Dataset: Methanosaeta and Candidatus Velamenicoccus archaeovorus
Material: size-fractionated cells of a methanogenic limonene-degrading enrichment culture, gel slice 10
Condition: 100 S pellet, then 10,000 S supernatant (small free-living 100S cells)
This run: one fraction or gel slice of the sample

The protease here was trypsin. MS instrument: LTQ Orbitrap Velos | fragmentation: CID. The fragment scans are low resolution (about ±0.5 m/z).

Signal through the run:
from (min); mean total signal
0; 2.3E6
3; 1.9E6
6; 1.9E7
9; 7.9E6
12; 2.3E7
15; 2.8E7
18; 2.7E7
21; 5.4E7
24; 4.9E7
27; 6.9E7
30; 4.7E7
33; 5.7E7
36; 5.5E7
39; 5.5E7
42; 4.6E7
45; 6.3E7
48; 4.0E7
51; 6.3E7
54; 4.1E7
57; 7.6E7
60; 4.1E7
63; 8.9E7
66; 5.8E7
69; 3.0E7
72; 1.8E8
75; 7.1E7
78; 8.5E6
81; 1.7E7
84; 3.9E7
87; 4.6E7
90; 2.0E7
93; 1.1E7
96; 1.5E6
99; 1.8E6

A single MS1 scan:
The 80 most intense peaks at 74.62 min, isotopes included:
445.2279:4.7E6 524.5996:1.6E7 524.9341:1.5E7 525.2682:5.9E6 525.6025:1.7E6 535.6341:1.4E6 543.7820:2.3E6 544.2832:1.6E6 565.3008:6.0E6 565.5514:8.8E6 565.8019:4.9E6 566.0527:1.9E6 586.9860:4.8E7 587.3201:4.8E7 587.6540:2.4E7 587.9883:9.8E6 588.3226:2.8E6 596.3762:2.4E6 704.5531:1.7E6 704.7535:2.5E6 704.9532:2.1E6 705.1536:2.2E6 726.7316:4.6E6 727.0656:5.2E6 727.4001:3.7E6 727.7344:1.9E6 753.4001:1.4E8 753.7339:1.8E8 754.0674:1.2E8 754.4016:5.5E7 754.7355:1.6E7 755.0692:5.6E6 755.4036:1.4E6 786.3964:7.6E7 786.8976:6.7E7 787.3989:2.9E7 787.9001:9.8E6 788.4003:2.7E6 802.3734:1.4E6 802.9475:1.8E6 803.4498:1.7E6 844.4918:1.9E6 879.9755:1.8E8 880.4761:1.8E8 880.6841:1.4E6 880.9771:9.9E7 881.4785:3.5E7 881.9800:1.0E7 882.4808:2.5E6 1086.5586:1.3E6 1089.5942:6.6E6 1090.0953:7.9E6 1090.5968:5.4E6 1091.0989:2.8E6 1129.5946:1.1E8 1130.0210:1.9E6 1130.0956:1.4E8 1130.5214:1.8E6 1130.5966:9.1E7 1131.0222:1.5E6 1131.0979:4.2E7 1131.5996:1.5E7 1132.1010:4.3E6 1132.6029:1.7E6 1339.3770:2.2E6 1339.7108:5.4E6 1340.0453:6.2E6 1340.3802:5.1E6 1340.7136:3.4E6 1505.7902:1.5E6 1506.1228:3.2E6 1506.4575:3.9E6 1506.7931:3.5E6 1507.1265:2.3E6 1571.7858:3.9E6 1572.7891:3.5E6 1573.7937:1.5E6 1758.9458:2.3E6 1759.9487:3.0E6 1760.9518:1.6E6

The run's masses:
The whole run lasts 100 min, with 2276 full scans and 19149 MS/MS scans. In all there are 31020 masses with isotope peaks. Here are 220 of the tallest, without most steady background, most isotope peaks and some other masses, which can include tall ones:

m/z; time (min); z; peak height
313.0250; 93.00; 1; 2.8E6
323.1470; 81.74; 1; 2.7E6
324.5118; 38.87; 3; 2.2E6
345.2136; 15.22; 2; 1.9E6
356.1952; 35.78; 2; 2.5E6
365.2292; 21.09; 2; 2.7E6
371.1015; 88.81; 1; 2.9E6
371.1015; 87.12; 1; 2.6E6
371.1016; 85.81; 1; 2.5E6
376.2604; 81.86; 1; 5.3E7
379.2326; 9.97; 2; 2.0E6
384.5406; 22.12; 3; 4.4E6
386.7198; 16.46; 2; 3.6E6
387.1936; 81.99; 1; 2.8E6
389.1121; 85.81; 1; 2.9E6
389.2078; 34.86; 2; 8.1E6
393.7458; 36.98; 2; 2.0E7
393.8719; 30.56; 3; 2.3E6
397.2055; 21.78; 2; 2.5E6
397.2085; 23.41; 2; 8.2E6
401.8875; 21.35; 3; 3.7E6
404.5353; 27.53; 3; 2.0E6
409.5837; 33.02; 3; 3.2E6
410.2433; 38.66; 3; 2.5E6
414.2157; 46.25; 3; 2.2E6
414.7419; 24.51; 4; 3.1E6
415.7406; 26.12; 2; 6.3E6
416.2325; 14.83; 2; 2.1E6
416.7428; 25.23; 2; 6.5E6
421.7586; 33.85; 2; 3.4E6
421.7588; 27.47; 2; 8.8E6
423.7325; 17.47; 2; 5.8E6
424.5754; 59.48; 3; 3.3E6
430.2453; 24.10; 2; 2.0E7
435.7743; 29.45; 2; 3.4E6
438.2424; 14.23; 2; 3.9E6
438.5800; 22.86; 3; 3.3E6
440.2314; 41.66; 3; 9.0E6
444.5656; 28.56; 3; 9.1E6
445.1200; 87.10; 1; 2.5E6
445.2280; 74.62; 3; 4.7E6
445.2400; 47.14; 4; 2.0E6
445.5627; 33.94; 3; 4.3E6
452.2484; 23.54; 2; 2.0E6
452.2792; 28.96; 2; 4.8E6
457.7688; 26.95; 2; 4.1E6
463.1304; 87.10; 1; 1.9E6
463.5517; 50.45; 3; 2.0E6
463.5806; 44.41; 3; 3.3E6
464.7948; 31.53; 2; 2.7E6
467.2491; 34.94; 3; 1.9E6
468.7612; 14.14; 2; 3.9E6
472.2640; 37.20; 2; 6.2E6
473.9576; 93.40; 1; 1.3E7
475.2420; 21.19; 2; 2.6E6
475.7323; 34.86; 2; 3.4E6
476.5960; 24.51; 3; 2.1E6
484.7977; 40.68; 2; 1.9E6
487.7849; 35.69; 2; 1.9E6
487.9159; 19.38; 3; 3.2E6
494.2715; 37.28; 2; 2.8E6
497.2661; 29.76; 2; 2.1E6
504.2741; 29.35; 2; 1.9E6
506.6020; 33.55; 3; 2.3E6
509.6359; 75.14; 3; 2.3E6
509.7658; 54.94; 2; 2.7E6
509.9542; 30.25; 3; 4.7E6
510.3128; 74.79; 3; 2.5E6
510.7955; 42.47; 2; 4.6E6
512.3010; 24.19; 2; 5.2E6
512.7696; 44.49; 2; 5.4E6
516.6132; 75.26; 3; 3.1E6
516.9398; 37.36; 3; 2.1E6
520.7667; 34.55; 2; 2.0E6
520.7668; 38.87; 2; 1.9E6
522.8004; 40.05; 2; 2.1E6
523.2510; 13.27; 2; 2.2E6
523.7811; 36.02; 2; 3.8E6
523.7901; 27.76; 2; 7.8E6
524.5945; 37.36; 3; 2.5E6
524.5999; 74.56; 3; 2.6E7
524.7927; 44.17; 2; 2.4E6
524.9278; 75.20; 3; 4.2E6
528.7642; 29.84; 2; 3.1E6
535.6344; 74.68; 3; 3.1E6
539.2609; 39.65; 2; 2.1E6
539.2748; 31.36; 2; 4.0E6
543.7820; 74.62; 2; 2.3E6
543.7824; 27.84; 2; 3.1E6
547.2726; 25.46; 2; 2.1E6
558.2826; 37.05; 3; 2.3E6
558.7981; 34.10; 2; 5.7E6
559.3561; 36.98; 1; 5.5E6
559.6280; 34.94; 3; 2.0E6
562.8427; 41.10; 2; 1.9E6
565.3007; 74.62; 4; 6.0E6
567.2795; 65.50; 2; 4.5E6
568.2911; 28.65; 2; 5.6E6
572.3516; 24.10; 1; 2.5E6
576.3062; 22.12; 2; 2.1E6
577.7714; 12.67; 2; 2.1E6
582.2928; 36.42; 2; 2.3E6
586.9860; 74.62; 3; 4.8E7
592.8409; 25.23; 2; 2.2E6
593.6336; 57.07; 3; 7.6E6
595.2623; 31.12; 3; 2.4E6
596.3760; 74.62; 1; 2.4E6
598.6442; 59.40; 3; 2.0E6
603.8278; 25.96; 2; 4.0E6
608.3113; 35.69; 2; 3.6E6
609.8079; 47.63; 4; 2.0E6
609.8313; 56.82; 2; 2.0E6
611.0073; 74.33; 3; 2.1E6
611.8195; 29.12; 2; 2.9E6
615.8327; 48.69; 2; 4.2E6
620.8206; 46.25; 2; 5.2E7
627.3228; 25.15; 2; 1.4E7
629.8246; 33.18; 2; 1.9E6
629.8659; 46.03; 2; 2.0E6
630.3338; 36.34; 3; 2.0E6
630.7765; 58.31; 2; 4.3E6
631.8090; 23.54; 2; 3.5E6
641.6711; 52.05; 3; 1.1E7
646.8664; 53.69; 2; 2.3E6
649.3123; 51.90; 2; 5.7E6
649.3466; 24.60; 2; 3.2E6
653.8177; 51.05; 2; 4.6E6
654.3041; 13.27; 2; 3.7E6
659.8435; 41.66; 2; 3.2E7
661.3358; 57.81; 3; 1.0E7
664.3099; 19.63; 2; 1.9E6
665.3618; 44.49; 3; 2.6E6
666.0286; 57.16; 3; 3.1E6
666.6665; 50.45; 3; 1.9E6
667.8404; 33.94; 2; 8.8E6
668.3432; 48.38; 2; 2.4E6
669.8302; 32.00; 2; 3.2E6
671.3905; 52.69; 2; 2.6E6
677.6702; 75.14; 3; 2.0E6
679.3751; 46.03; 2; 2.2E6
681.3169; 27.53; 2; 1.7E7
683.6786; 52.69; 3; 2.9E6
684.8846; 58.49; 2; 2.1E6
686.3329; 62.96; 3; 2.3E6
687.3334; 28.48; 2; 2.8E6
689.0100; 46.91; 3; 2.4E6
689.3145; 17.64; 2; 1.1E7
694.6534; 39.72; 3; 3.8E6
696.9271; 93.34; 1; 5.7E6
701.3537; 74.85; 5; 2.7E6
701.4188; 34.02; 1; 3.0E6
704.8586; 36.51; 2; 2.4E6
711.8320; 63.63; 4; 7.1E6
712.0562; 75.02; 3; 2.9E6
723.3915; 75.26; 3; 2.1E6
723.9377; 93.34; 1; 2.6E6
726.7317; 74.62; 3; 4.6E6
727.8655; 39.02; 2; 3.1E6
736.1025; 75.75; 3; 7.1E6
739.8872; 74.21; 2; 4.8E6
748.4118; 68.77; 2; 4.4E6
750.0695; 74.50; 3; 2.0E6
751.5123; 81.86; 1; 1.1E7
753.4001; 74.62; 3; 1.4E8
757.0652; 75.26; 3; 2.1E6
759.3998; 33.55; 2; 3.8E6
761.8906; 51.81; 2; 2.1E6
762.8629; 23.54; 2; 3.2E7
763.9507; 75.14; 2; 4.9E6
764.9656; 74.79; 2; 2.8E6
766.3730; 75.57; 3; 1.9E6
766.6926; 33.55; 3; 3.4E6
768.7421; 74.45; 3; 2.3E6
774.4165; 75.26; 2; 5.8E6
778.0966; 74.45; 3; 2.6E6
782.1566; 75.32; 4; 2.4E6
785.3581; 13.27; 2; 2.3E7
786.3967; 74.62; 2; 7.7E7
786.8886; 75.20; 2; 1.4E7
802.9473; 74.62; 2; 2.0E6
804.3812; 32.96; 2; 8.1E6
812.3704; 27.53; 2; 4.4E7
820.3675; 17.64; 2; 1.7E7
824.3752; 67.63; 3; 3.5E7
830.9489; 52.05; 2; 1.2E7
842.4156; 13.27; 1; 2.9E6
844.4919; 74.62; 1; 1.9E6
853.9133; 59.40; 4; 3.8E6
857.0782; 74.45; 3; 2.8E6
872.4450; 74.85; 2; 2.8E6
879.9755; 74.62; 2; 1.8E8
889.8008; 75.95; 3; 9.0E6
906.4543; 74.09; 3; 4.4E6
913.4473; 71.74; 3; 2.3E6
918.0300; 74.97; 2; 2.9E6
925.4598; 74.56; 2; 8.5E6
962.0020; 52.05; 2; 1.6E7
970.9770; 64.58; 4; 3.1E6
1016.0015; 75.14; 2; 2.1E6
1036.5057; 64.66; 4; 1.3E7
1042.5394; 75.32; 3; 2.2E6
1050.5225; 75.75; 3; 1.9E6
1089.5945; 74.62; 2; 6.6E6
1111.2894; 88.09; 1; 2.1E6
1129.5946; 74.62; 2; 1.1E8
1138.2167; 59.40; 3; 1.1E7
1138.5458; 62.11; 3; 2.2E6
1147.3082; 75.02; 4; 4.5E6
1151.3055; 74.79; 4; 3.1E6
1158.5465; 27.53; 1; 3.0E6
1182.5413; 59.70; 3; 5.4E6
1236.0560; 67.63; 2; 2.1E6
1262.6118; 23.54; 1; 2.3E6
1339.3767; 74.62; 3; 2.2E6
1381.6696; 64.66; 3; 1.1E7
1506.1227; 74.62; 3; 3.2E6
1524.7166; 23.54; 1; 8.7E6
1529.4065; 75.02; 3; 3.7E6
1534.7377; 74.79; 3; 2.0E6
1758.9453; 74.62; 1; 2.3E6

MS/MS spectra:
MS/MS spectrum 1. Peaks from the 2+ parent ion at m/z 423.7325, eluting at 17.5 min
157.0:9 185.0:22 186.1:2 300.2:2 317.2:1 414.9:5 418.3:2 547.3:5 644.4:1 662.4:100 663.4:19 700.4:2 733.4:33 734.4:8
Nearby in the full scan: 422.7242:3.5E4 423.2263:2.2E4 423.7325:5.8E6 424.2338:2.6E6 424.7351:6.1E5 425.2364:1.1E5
Peak labels: 317.2 [y3 +GIK] | 418.3 [y4 +T] | 547.3 [y5 +E] | 662.4 [y6 +D] | 733.4 [y7 +A] | 185.0 [b2 +IA] | 700.4 [b7] | 157.0 [a2] | 414.9 [precursor-H2O++] | 663.4 [y6 isotope] | 734.4 [y7 isotope]
Likeliest peptide: IADETGIK
Assignment confidence: 99%
Other contenders: none found

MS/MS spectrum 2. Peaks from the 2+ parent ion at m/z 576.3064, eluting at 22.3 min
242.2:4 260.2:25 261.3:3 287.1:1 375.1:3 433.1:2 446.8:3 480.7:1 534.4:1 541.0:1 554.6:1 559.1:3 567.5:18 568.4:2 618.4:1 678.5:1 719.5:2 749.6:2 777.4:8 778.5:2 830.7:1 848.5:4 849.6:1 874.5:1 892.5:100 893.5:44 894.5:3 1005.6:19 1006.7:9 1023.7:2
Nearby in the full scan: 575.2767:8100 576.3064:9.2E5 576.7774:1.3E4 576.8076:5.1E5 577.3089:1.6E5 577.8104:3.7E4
Peak labels: 260.2 [y2 +LK] | 375.1 [y3 +D] | 719.5 [y7] | 848.5 [y8 +E] | 777.4 [b7] | 892.5 [b8 +D] | 446.8 [b8++] | 1005.6 [b9 +L] | 242.2 [y2-H2O] | 567.5 [precursor-H2O++] | 778.5 [b7 isotope] | 849.6 [y8 isotope] | 893.5 [b8 isotope] | 1006.7 [b9 isotope]
Likeliest peptide: FRETSGVDLK
Assignment confidence: 99%
Other contenders: none found

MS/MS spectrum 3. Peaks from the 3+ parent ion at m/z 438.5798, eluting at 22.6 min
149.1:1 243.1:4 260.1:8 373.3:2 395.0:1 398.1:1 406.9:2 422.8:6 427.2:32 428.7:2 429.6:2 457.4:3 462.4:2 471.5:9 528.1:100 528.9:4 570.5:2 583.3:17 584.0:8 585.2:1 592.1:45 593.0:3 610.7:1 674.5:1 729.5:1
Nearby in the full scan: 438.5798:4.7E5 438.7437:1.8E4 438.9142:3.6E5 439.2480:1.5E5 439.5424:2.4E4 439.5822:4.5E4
Peak labels: 457.4 [y5] | 406.9 [y8++ +QVK] | 471.5 [y9++ +E] | 528.1 [y10++ +L] | 592.1 [y11++ +Q] | 260.1 [b2 +MQ] | 243.1 [b2-NH3] | 583.3 [y11-H2O++ or y11-NH3++]
Likeliest peptide: MQLEQVKPAAAK
Assignment confidence: 99%
Other contenders: none found

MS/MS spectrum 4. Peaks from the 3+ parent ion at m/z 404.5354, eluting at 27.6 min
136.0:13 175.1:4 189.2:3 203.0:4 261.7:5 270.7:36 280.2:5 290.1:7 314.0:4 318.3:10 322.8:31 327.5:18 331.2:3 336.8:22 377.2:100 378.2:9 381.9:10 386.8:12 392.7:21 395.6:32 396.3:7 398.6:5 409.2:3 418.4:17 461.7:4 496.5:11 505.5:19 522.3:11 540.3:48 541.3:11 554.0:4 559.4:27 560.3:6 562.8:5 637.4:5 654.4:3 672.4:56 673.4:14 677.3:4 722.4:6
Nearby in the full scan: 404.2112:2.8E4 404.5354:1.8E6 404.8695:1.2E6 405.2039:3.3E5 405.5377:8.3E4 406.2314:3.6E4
Peak labels: 290.1 [y2 +DR] | 377.2 [y3 +S] | 189.2 [y3++] | 540.3 [y4 +Y] | 270.7 [y4++] | 327.5 [y5++ +L] | 505.5 [y8++ +KID] | 562.8 [y9++ +D] | 203.0 [b2 +SD] | 331.2 [b3 +K] | 559.4 [b5 +ID] | 280.2 [b5++] | 672.4 [b6 +L] | 336.8 [b6++] | 418.4 [b7++ +Y] | 461.7 [b8++ +S] | 522.3 [y4-H2O] | 318.3 [y5-H2O++] | 496.5 [y8-H2O++] | 654.4 [b6-H2O] | 136.0 [imm. Y] | 378.2 [y3 isotope] | 560.3 [b5 isotope] | 673.4 [b6 isotope]
Likeliest peptide: SDKIDLYSDR
Assignment confidence: 65%
Other contenders: SDKIDIYSDR [35%]
These differ only by I and L, which have the same mass.

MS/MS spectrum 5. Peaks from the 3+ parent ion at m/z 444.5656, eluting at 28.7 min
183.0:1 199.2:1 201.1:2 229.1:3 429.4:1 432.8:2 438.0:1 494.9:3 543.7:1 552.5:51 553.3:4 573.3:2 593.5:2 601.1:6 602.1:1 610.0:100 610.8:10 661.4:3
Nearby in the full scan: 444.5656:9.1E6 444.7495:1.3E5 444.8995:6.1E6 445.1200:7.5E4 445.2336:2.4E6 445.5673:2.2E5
Peak labels: 494.9 [y8++] | 552.5 [y9++ +D] | 610.0 [y10++ +D] | 229.1 [b2 +ID] | 593.5 [b10++] | 201.1 [a2]
Likeliest peptide: IDDNTRIEIDK
Assignment confidence: 99%
Other contenders: none found

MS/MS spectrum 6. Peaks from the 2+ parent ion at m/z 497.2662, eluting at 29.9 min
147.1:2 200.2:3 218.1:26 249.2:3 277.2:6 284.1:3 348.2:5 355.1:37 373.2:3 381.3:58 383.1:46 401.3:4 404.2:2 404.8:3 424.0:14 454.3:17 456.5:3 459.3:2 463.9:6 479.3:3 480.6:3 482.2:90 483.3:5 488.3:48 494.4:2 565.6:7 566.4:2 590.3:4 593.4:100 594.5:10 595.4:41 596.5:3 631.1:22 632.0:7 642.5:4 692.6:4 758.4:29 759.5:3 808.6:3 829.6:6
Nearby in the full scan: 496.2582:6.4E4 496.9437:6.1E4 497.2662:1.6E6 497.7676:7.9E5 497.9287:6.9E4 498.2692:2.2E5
Peak labels: 147.1 [y1 +K] | 218.1 [y2 +A] | 381.3 [y3 +Y] | 494.4 [y4 +L] | 593.4 [y5 +V] | 692.6 [y6 +V] | 401.3 [b4] | 200.2 [y2-H2O] | 424.0 [y8-H2O++] | 284.1 [b3-H2O] | 482.2 [b5-H2O] | 595.4 [b6-H2O] | 758.4 [b7-H2O] | 829.6 [b8-H2O] | 373.2 [a4] | 488.3 [precursor-H2O++] | 483.3 [b5-H2O isotope] | 594.5 [y5 isotope] | 596.5 [b6-H2O isotope] | 759.5 [b7-H2O isotope]
Likeliest peptide: EGDVVLYAK
Assignment confidence: 99%
Other contenders: none found

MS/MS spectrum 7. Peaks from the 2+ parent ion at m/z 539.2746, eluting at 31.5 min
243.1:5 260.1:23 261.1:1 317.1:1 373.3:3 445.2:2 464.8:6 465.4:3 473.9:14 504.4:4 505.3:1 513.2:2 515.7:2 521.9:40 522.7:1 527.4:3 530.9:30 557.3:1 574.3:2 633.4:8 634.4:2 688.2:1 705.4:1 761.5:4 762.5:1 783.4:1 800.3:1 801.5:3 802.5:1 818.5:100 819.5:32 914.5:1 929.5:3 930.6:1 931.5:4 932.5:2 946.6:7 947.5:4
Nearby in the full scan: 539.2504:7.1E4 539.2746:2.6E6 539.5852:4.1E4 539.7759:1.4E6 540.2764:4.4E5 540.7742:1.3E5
Peak labels: 373.3 [y3 +ILK] | 504.4 [y4 +M] | 633.4 [y5 +E] | 761.5 [y6 +Q] | 818.5 [y7 +G] | 946.6 [y8 +Q] | 473.9 [y8++] | 260.1 [b2 +MQ] | 445.2 [b4 +GQ] | 574.3 [b5 +E] | 931.5 [b8 +MIL] | 929.5 [y8-NH3] | 464.8 [y8-H2O++] | 243.1 [b2-NH3] | 505.3 [y4 isotope] | 634.4 [y5 isotope] | 762.5 [y6 isotope] | 819.5 [y7 isotope] | 930.6 [y8-NH3 isotope] | 932.5 [b8 isotope] | 947.5 [y8 isotope]
Likeliest peptide: MQGQEMILK
Assignment confidence: 99%
Other contenders: none found

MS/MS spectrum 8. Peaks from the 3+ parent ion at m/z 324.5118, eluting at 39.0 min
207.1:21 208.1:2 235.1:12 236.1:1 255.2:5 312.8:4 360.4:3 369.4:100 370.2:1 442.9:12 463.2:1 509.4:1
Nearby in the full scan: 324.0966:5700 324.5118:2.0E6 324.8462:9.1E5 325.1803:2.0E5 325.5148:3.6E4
Peak labels: 255.2 [y4++] | 312.8 [y5++ +D] | 369.4 [y6++ +I] | 442.9 [y7++ +F] | 235.1 [b2 +SF] | 463.2 [b4 +ID] | 360.4 [y6-H2O++] | 207.1 [a2]
Likeliest peptide: SFIDSFKK
Assignment confidence: 99%
Other contenders: none found

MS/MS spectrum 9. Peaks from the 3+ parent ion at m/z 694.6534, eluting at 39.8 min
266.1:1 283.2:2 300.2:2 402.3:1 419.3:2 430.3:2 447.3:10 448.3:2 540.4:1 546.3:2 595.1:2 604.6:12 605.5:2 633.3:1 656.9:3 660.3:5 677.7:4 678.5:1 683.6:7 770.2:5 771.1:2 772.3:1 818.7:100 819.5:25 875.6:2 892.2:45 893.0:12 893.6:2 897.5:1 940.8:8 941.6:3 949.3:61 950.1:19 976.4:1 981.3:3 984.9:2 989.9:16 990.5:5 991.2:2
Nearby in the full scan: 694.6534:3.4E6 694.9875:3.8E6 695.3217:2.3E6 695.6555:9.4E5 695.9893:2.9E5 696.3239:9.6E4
Peak labels: 604.6 [y10++] | 770.2 [y13++ +YPA] | 818.7 [y14++ +P] | 892.2 [y15++ +F] | 949.3 [y16++ +N] | 656.9 [y17+++ +A] | 300.2 [b3 +NAN] | 447.3 [b4 +F] | 940.8 [y16-NH3++] | 430.3 [b4-NH3] | 419.3 [a4] | 448.3 [b4 isotope]
Likeliest peptide: NANFPYPAPPKETDDYDK
Assignment confidence: 90%
Other contenders: none found

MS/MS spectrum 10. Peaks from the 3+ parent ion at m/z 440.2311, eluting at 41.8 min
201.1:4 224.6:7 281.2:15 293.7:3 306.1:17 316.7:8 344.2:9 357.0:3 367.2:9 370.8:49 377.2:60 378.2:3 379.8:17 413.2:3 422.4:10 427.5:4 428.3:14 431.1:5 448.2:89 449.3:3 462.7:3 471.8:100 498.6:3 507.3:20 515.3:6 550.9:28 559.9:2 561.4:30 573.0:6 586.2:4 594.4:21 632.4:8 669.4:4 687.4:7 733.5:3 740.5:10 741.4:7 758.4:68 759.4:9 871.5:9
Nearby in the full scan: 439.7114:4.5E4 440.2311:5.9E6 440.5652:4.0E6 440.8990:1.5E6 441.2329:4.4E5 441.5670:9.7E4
Peak labels: 306.1 [y2 +MR] | 377.2 [y3 +A] | 448.2 [y4 +A] | 224.6 [y4++] | 561.4 [y5 +I] | 281.2 [y5++] | 632.4 [y6 +A] | 316.7 [y6++] | 733.5 [y7 +T] | 367.2 [y7++] | 559.9 [y11++] | 201.1 [b2 +LS] | 586.2 [b6] | 293.7 [b6++] | 687.4 [b7 +T] | 344.2 [b7++] | 758.4 [b8 +A] | 379.8 [b8++] | 871.5 [b9 +I] | 471.8 [b10++ +A] | 507.3 [b11++ +A] | 573.0 [b12++ +M] | 550.9 [y11-H2O++] | 594.4 [y12-H2O++] | 669.4 [b7-H2O] | 740.5 [b8-H2O] | 370.8 [b8-H2O++] | 378.2 [y3 isotope] | 449.3 [y4 isotope] | 759.4 [b8 isotope]
Likeliest peptide: LSANEATAIAAMR
Assignment confidence: 99%
Other contenders: none found

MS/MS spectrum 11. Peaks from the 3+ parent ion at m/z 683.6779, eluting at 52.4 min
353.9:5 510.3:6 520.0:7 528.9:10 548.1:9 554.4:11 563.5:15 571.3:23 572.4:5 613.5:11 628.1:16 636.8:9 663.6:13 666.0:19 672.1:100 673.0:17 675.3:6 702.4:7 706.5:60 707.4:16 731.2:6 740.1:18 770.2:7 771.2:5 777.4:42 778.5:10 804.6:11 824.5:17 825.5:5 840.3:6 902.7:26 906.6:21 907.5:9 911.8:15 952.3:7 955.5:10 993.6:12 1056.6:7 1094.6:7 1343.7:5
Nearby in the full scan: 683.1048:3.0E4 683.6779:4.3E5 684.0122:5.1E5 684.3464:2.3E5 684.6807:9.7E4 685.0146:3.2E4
Peak labels: 510.3 [y4] | 706.5 [y6 +PV] | 353.9 [y6++] | 777.4 [y7 +A] | 906.6 [y8 +E] | 993.6 [y9 +S] | 1094.6 [y10 +T] | 548.1 [y10++] | 613.5 [y11++ +M] | 740.1 [y14++ +GPV] | 804.6 [y15++ +E] | 911.8 [y17++ +TL] | 571.3 [b5] | 824.5 [b8 +GPV] | 955.5 [b9 +M] | 1056.6 [b10 +T] | 528.9 [b10++] | 636.8 [b12++ +SE] | 1343.7 [b13 +A] | 672.1 [b13++] | 952.3 [b18++] | 702.4 [y13-H2O++] | 902.7 [y17-H2O++] | 554.4 [b5-NH3] | 520.0 [b10-H2O++] | 563.5 [b11-H2O++] | 628.1 [b12-H2O++ or b6] | 778.5 [y7 isotope] | 825.5 [b8 isotope] | 907.5 [y8 isotope]
Likeliest peptide: VQTLEGPVMTSEAPVSFEK
Assignment confidence: 99%
Other contenders: none found

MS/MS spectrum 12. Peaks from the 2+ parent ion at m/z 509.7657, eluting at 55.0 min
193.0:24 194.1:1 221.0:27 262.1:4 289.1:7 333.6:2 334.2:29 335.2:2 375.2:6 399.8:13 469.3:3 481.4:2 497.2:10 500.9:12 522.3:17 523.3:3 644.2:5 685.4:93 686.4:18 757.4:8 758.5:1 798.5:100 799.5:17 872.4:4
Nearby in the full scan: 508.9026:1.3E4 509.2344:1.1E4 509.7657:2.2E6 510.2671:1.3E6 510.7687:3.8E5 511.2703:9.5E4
Peak labels: 262.1 [y2 +DK] | 375.2 [y3 +I] | 522.3 [y4 +F] | 685.4 [y5 +Y] | 798.5 [y6 +L] | 399.8 [y6++] | 221.0 [b2 +GY] | 334.2 [b3 +L] | 497.2 [b4 +Y] | 644.2 [b5 +F] | 757.4 [b6 +I] | 872.4 [b7 +D] | 193.0 [a2] | 469.3 [a4] | 500.9 [precursor-H2O++] | 523.3 [y4 isotope] | 686.4 [y5 isotope] | 758.5 [b6 isotope] | 799.5 [y6 isotope]
Likeliest peptide: GYLYFIDK
Assignment confidence: 50%
Other contenders: GYLYFLDK [50%]
These differ only by I and L, which have the same mass.

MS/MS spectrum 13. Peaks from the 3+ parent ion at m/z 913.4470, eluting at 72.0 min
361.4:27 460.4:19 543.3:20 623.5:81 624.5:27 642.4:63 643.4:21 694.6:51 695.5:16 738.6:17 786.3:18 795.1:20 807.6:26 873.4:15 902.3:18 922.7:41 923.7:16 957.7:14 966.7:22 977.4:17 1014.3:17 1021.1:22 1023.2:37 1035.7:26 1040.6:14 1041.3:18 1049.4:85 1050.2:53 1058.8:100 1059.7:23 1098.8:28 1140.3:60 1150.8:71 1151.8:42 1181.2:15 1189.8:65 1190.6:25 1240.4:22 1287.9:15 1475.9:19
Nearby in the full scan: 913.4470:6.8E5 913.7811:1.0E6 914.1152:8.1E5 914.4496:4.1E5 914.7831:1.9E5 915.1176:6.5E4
Peak labels: 361.4 [y3 +TLK] | 460.4 [y4 +V] | 623.5 [y5 +Y] | 694.6 [y6 +A] | 807.6 [y7 +L] | 922.7 [y8 +D] | 1035.7 [y9 +L] | 1150.8 [y10 +D] | 977.4 [y18++] | 1049.4 [y20++ +GS] | 1098.8 [y21++ +V] | 543.3 [b4] | 642.4 [b5 +V] | 873.4 [b8 +GSS] | 738.6 [b14++] | 795.1 [b15++ +I] | 966.7 [b18++ +DLD] | 1023.2 [b19++ +L] | 1058.8 [b20++ +A] | 1140.3 [b21++ +Y] | 1189.8 [b22++ +V] | 1240.4 [b23++ +T] | 957.7 [b18-H2O++] | 1014.3 [b19-H2O++] | 1287.9 [b24-H2O++] | 786.3 [b7 or b15-H2O++] | 624.5 [y5 isotope] | 643.4 [b5 isotope] | 695.5 [y6 isotope] | 923.7 [y8 isotope] | 1151.8 [y10 isotope]
Likeliest peptide: NWNQVGSSNSNATDIDLDLAYVTLK
Assignment confidence: 99%
Other contenders: none found

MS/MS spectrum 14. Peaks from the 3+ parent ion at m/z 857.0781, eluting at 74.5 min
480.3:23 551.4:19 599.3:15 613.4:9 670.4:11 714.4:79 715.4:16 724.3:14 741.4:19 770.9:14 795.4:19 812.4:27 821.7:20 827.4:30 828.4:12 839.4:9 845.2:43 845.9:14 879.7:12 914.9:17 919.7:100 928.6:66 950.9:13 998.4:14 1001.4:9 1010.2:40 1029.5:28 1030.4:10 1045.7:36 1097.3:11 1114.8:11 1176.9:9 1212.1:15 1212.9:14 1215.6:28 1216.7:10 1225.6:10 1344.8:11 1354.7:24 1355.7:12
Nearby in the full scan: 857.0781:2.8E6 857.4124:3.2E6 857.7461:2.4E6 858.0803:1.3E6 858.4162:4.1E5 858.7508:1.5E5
Peak labels: 480.3 [y4] | 551.4 [y5 +A] | 714.4 [y6 +Y] | 827.4 [y7 +L] | 1029.5 [y9 +TT] | 1215.6 [y10 +W] | 1344.8 [y11 +E] | 879.7 [y15++] | 914.9 [y16++ +A] | 950.9 [y17++ +A] | 1114.8 [y20++ +QEA] | 599.3 [b5] | 670.4 [b6 +A] | 741.4 [b7 +A] | 812.4 [b8 +A] | 998.4 [b10 +GE] | 1225.6 [b12 +NL] | 613.4 [b12++] | 1354.7 [b13 +E] | 770.9 [b14++ +W] | 821.7 [b15++ +T] | 1010.2 [b18++ +TLY] | 1045.7 [b19++ +A] | 1212.1 [b22++ +DFA] | 724.3 [b7-NH3] | 795.4 [b8-NH3] | 919.7 [b17-H2O++] | 928.6 [y8 or b17++] | 715.4 [y6 isotope] | 828.4 [y7 isotope] | 1030.4 [y9 isotope] | 1216.7 [y10 isotope] | 1355.7 [b13 isotope]
Likeliest peptide: NNLQEAAAGENLEWTTLYADFAK
Assignment confidence: 99%
Other contenders: none found

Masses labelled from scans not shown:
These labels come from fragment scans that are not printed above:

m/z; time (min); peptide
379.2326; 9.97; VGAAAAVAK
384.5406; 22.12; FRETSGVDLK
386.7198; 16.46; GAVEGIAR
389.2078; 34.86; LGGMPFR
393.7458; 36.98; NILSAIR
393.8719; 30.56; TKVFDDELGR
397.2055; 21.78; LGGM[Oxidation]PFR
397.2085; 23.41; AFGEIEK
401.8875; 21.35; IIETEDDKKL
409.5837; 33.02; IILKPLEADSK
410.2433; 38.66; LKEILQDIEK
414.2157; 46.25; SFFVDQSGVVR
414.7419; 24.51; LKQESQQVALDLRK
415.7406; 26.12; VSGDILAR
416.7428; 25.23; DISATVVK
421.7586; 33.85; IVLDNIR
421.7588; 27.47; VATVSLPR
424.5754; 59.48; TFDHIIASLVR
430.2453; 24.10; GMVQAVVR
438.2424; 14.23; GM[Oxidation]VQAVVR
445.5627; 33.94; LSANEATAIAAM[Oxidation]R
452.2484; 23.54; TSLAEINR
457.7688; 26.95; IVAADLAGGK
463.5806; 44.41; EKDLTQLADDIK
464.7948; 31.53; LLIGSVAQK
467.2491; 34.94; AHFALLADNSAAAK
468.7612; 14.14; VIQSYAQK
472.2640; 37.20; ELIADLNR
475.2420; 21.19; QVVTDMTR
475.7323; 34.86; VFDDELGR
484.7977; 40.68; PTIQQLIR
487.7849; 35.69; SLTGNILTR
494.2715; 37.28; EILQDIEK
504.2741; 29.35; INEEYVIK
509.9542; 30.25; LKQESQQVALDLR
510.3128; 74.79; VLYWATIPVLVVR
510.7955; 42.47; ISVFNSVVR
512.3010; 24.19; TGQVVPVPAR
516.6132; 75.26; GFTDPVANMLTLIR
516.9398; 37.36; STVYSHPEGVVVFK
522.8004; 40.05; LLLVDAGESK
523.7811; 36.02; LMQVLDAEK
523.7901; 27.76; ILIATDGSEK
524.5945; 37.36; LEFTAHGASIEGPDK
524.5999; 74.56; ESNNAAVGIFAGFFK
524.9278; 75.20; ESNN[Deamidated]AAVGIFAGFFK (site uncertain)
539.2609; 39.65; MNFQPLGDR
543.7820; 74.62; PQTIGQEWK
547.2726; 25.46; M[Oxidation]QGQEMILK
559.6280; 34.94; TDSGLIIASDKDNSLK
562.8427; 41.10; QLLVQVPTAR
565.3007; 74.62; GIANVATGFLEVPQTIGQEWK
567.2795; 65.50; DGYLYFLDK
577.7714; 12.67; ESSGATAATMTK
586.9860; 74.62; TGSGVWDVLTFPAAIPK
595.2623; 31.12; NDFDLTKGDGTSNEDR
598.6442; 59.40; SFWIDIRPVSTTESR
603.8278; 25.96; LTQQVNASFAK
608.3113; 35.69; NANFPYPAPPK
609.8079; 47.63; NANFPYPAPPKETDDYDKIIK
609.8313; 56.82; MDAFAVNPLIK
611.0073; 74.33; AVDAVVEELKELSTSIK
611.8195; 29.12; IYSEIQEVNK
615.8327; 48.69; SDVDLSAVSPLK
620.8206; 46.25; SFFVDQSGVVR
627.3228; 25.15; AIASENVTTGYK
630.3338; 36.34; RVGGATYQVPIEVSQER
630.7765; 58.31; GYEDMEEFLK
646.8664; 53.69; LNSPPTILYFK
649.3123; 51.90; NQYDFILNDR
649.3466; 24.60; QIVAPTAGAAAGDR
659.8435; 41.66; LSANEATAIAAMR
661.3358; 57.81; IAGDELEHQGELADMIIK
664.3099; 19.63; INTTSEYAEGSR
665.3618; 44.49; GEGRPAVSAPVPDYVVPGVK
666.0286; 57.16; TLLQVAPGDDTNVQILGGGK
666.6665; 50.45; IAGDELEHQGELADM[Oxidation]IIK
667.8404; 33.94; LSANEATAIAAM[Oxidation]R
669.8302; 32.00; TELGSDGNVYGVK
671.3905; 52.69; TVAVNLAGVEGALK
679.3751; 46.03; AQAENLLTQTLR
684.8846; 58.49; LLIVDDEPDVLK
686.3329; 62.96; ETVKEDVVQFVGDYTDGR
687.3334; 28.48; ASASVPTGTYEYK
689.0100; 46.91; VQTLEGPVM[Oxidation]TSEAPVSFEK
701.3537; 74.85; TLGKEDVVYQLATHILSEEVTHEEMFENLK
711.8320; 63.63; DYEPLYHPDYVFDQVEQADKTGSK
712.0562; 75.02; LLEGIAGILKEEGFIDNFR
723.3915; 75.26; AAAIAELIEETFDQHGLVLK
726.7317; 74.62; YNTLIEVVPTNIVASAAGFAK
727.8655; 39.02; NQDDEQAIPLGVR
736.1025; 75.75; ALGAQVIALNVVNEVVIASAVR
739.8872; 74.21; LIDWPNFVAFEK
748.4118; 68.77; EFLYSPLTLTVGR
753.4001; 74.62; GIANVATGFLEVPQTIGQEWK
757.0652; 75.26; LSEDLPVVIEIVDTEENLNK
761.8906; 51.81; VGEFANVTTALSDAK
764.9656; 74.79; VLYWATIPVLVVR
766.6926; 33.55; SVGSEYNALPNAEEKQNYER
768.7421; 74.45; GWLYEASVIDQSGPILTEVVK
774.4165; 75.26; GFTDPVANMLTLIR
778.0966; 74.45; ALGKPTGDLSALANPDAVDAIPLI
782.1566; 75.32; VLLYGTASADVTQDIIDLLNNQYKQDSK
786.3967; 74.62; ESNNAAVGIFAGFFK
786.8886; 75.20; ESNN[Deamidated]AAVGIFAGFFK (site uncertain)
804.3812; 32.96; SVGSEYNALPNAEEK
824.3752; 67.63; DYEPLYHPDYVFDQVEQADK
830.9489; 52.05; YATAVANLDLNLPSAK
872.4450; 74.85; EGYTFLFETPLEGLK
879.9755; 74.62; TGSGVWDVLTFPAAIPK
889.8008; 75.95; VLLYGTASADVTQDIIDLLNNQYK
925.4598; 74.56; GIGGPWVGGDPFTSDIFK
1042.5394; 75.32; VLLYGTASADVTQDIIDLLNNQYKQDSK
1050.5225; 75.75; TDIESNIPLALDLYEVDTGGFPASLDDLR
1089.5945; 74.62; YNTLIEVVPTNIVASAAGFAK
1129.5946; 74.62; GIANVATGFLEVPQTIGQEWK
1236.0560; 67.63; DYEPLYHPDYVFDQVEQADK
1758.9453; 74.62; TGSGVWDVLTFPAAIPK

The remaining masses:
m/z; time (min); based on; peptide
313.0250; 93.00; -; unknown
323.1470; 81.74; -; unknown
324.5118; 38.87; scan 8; SFIDSFKK
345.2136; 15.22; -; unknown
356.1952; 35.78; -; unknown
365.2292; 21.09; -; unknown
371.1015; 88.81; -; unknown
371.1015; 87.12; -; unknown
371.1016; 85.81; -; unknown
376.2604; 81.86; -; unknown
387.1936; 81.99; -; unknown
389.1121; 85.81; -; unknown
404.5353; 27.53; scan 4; SDKIDLYSDR (I or L uncertain)
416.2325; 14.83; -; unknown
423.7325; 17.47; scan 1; IADETGIK
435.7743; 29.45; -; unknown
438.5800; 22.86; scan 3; MQLEQVKPAAAK
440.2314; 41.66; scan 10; LSANEATAIAAMR
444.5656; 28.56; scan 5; IDDNTRIEIDK
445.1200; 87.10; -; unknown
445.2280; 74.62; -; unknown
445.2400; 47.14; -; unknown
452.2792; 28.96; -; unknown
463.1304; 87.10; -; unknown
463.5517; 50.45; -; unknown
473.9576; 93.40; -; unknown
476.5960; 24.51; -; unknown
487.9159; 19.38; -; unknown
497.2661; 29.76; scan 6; EGDVVLYAK
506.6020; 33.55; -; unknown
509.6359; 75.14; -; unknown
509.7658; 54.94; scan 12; GYLYFIDK (I or L uncertain)
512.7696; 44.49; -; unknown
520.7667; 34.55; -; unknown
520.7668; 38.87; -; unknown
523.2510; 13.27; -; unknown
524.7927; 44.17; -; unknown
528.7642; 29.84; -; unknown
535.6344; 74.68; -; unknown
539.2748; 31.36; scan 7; MQGQEMILK
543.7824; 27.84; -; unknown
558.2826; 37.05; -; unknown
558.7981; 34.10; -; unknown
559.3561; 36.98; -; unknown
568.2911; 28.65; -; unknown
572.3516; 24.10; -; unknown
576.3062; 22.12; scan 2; FRETSGVDLK
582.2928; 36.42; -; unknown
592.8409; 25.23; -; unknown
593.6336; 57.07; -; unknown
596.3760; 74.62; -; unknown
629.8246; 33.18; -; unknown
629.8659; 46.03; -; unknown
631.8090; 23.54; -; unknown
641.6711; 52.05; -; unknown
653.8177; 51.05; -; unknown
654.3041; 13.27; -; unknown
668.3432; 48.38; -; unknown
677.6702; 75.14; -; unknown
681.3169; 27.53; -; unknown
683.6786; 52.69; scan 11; VQTLEGPVMTSEAPVSFEK
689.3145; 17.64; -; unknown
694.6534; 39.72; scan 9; NANFPYPAPPKETDDYDK
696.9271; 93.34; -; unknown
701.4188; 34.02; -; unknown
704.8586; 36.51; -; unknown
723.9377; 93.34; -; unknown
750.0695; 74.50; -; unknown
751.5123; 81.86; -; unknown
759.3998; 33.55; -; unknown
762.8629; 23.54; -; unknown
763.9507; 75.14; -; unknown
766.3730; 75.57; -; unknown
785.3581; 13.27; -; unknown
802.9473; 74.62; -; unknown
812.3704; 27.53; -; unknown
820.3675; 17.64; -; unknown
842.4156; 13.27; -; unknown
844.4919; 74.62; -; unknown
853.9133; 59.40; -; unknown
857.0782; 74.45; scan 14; NNLQEAAAGENLEWTTLYADFAK
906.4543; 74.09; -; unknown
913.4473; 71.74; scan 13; NWNQVGSSNSNATDIDLDLAYVTLK
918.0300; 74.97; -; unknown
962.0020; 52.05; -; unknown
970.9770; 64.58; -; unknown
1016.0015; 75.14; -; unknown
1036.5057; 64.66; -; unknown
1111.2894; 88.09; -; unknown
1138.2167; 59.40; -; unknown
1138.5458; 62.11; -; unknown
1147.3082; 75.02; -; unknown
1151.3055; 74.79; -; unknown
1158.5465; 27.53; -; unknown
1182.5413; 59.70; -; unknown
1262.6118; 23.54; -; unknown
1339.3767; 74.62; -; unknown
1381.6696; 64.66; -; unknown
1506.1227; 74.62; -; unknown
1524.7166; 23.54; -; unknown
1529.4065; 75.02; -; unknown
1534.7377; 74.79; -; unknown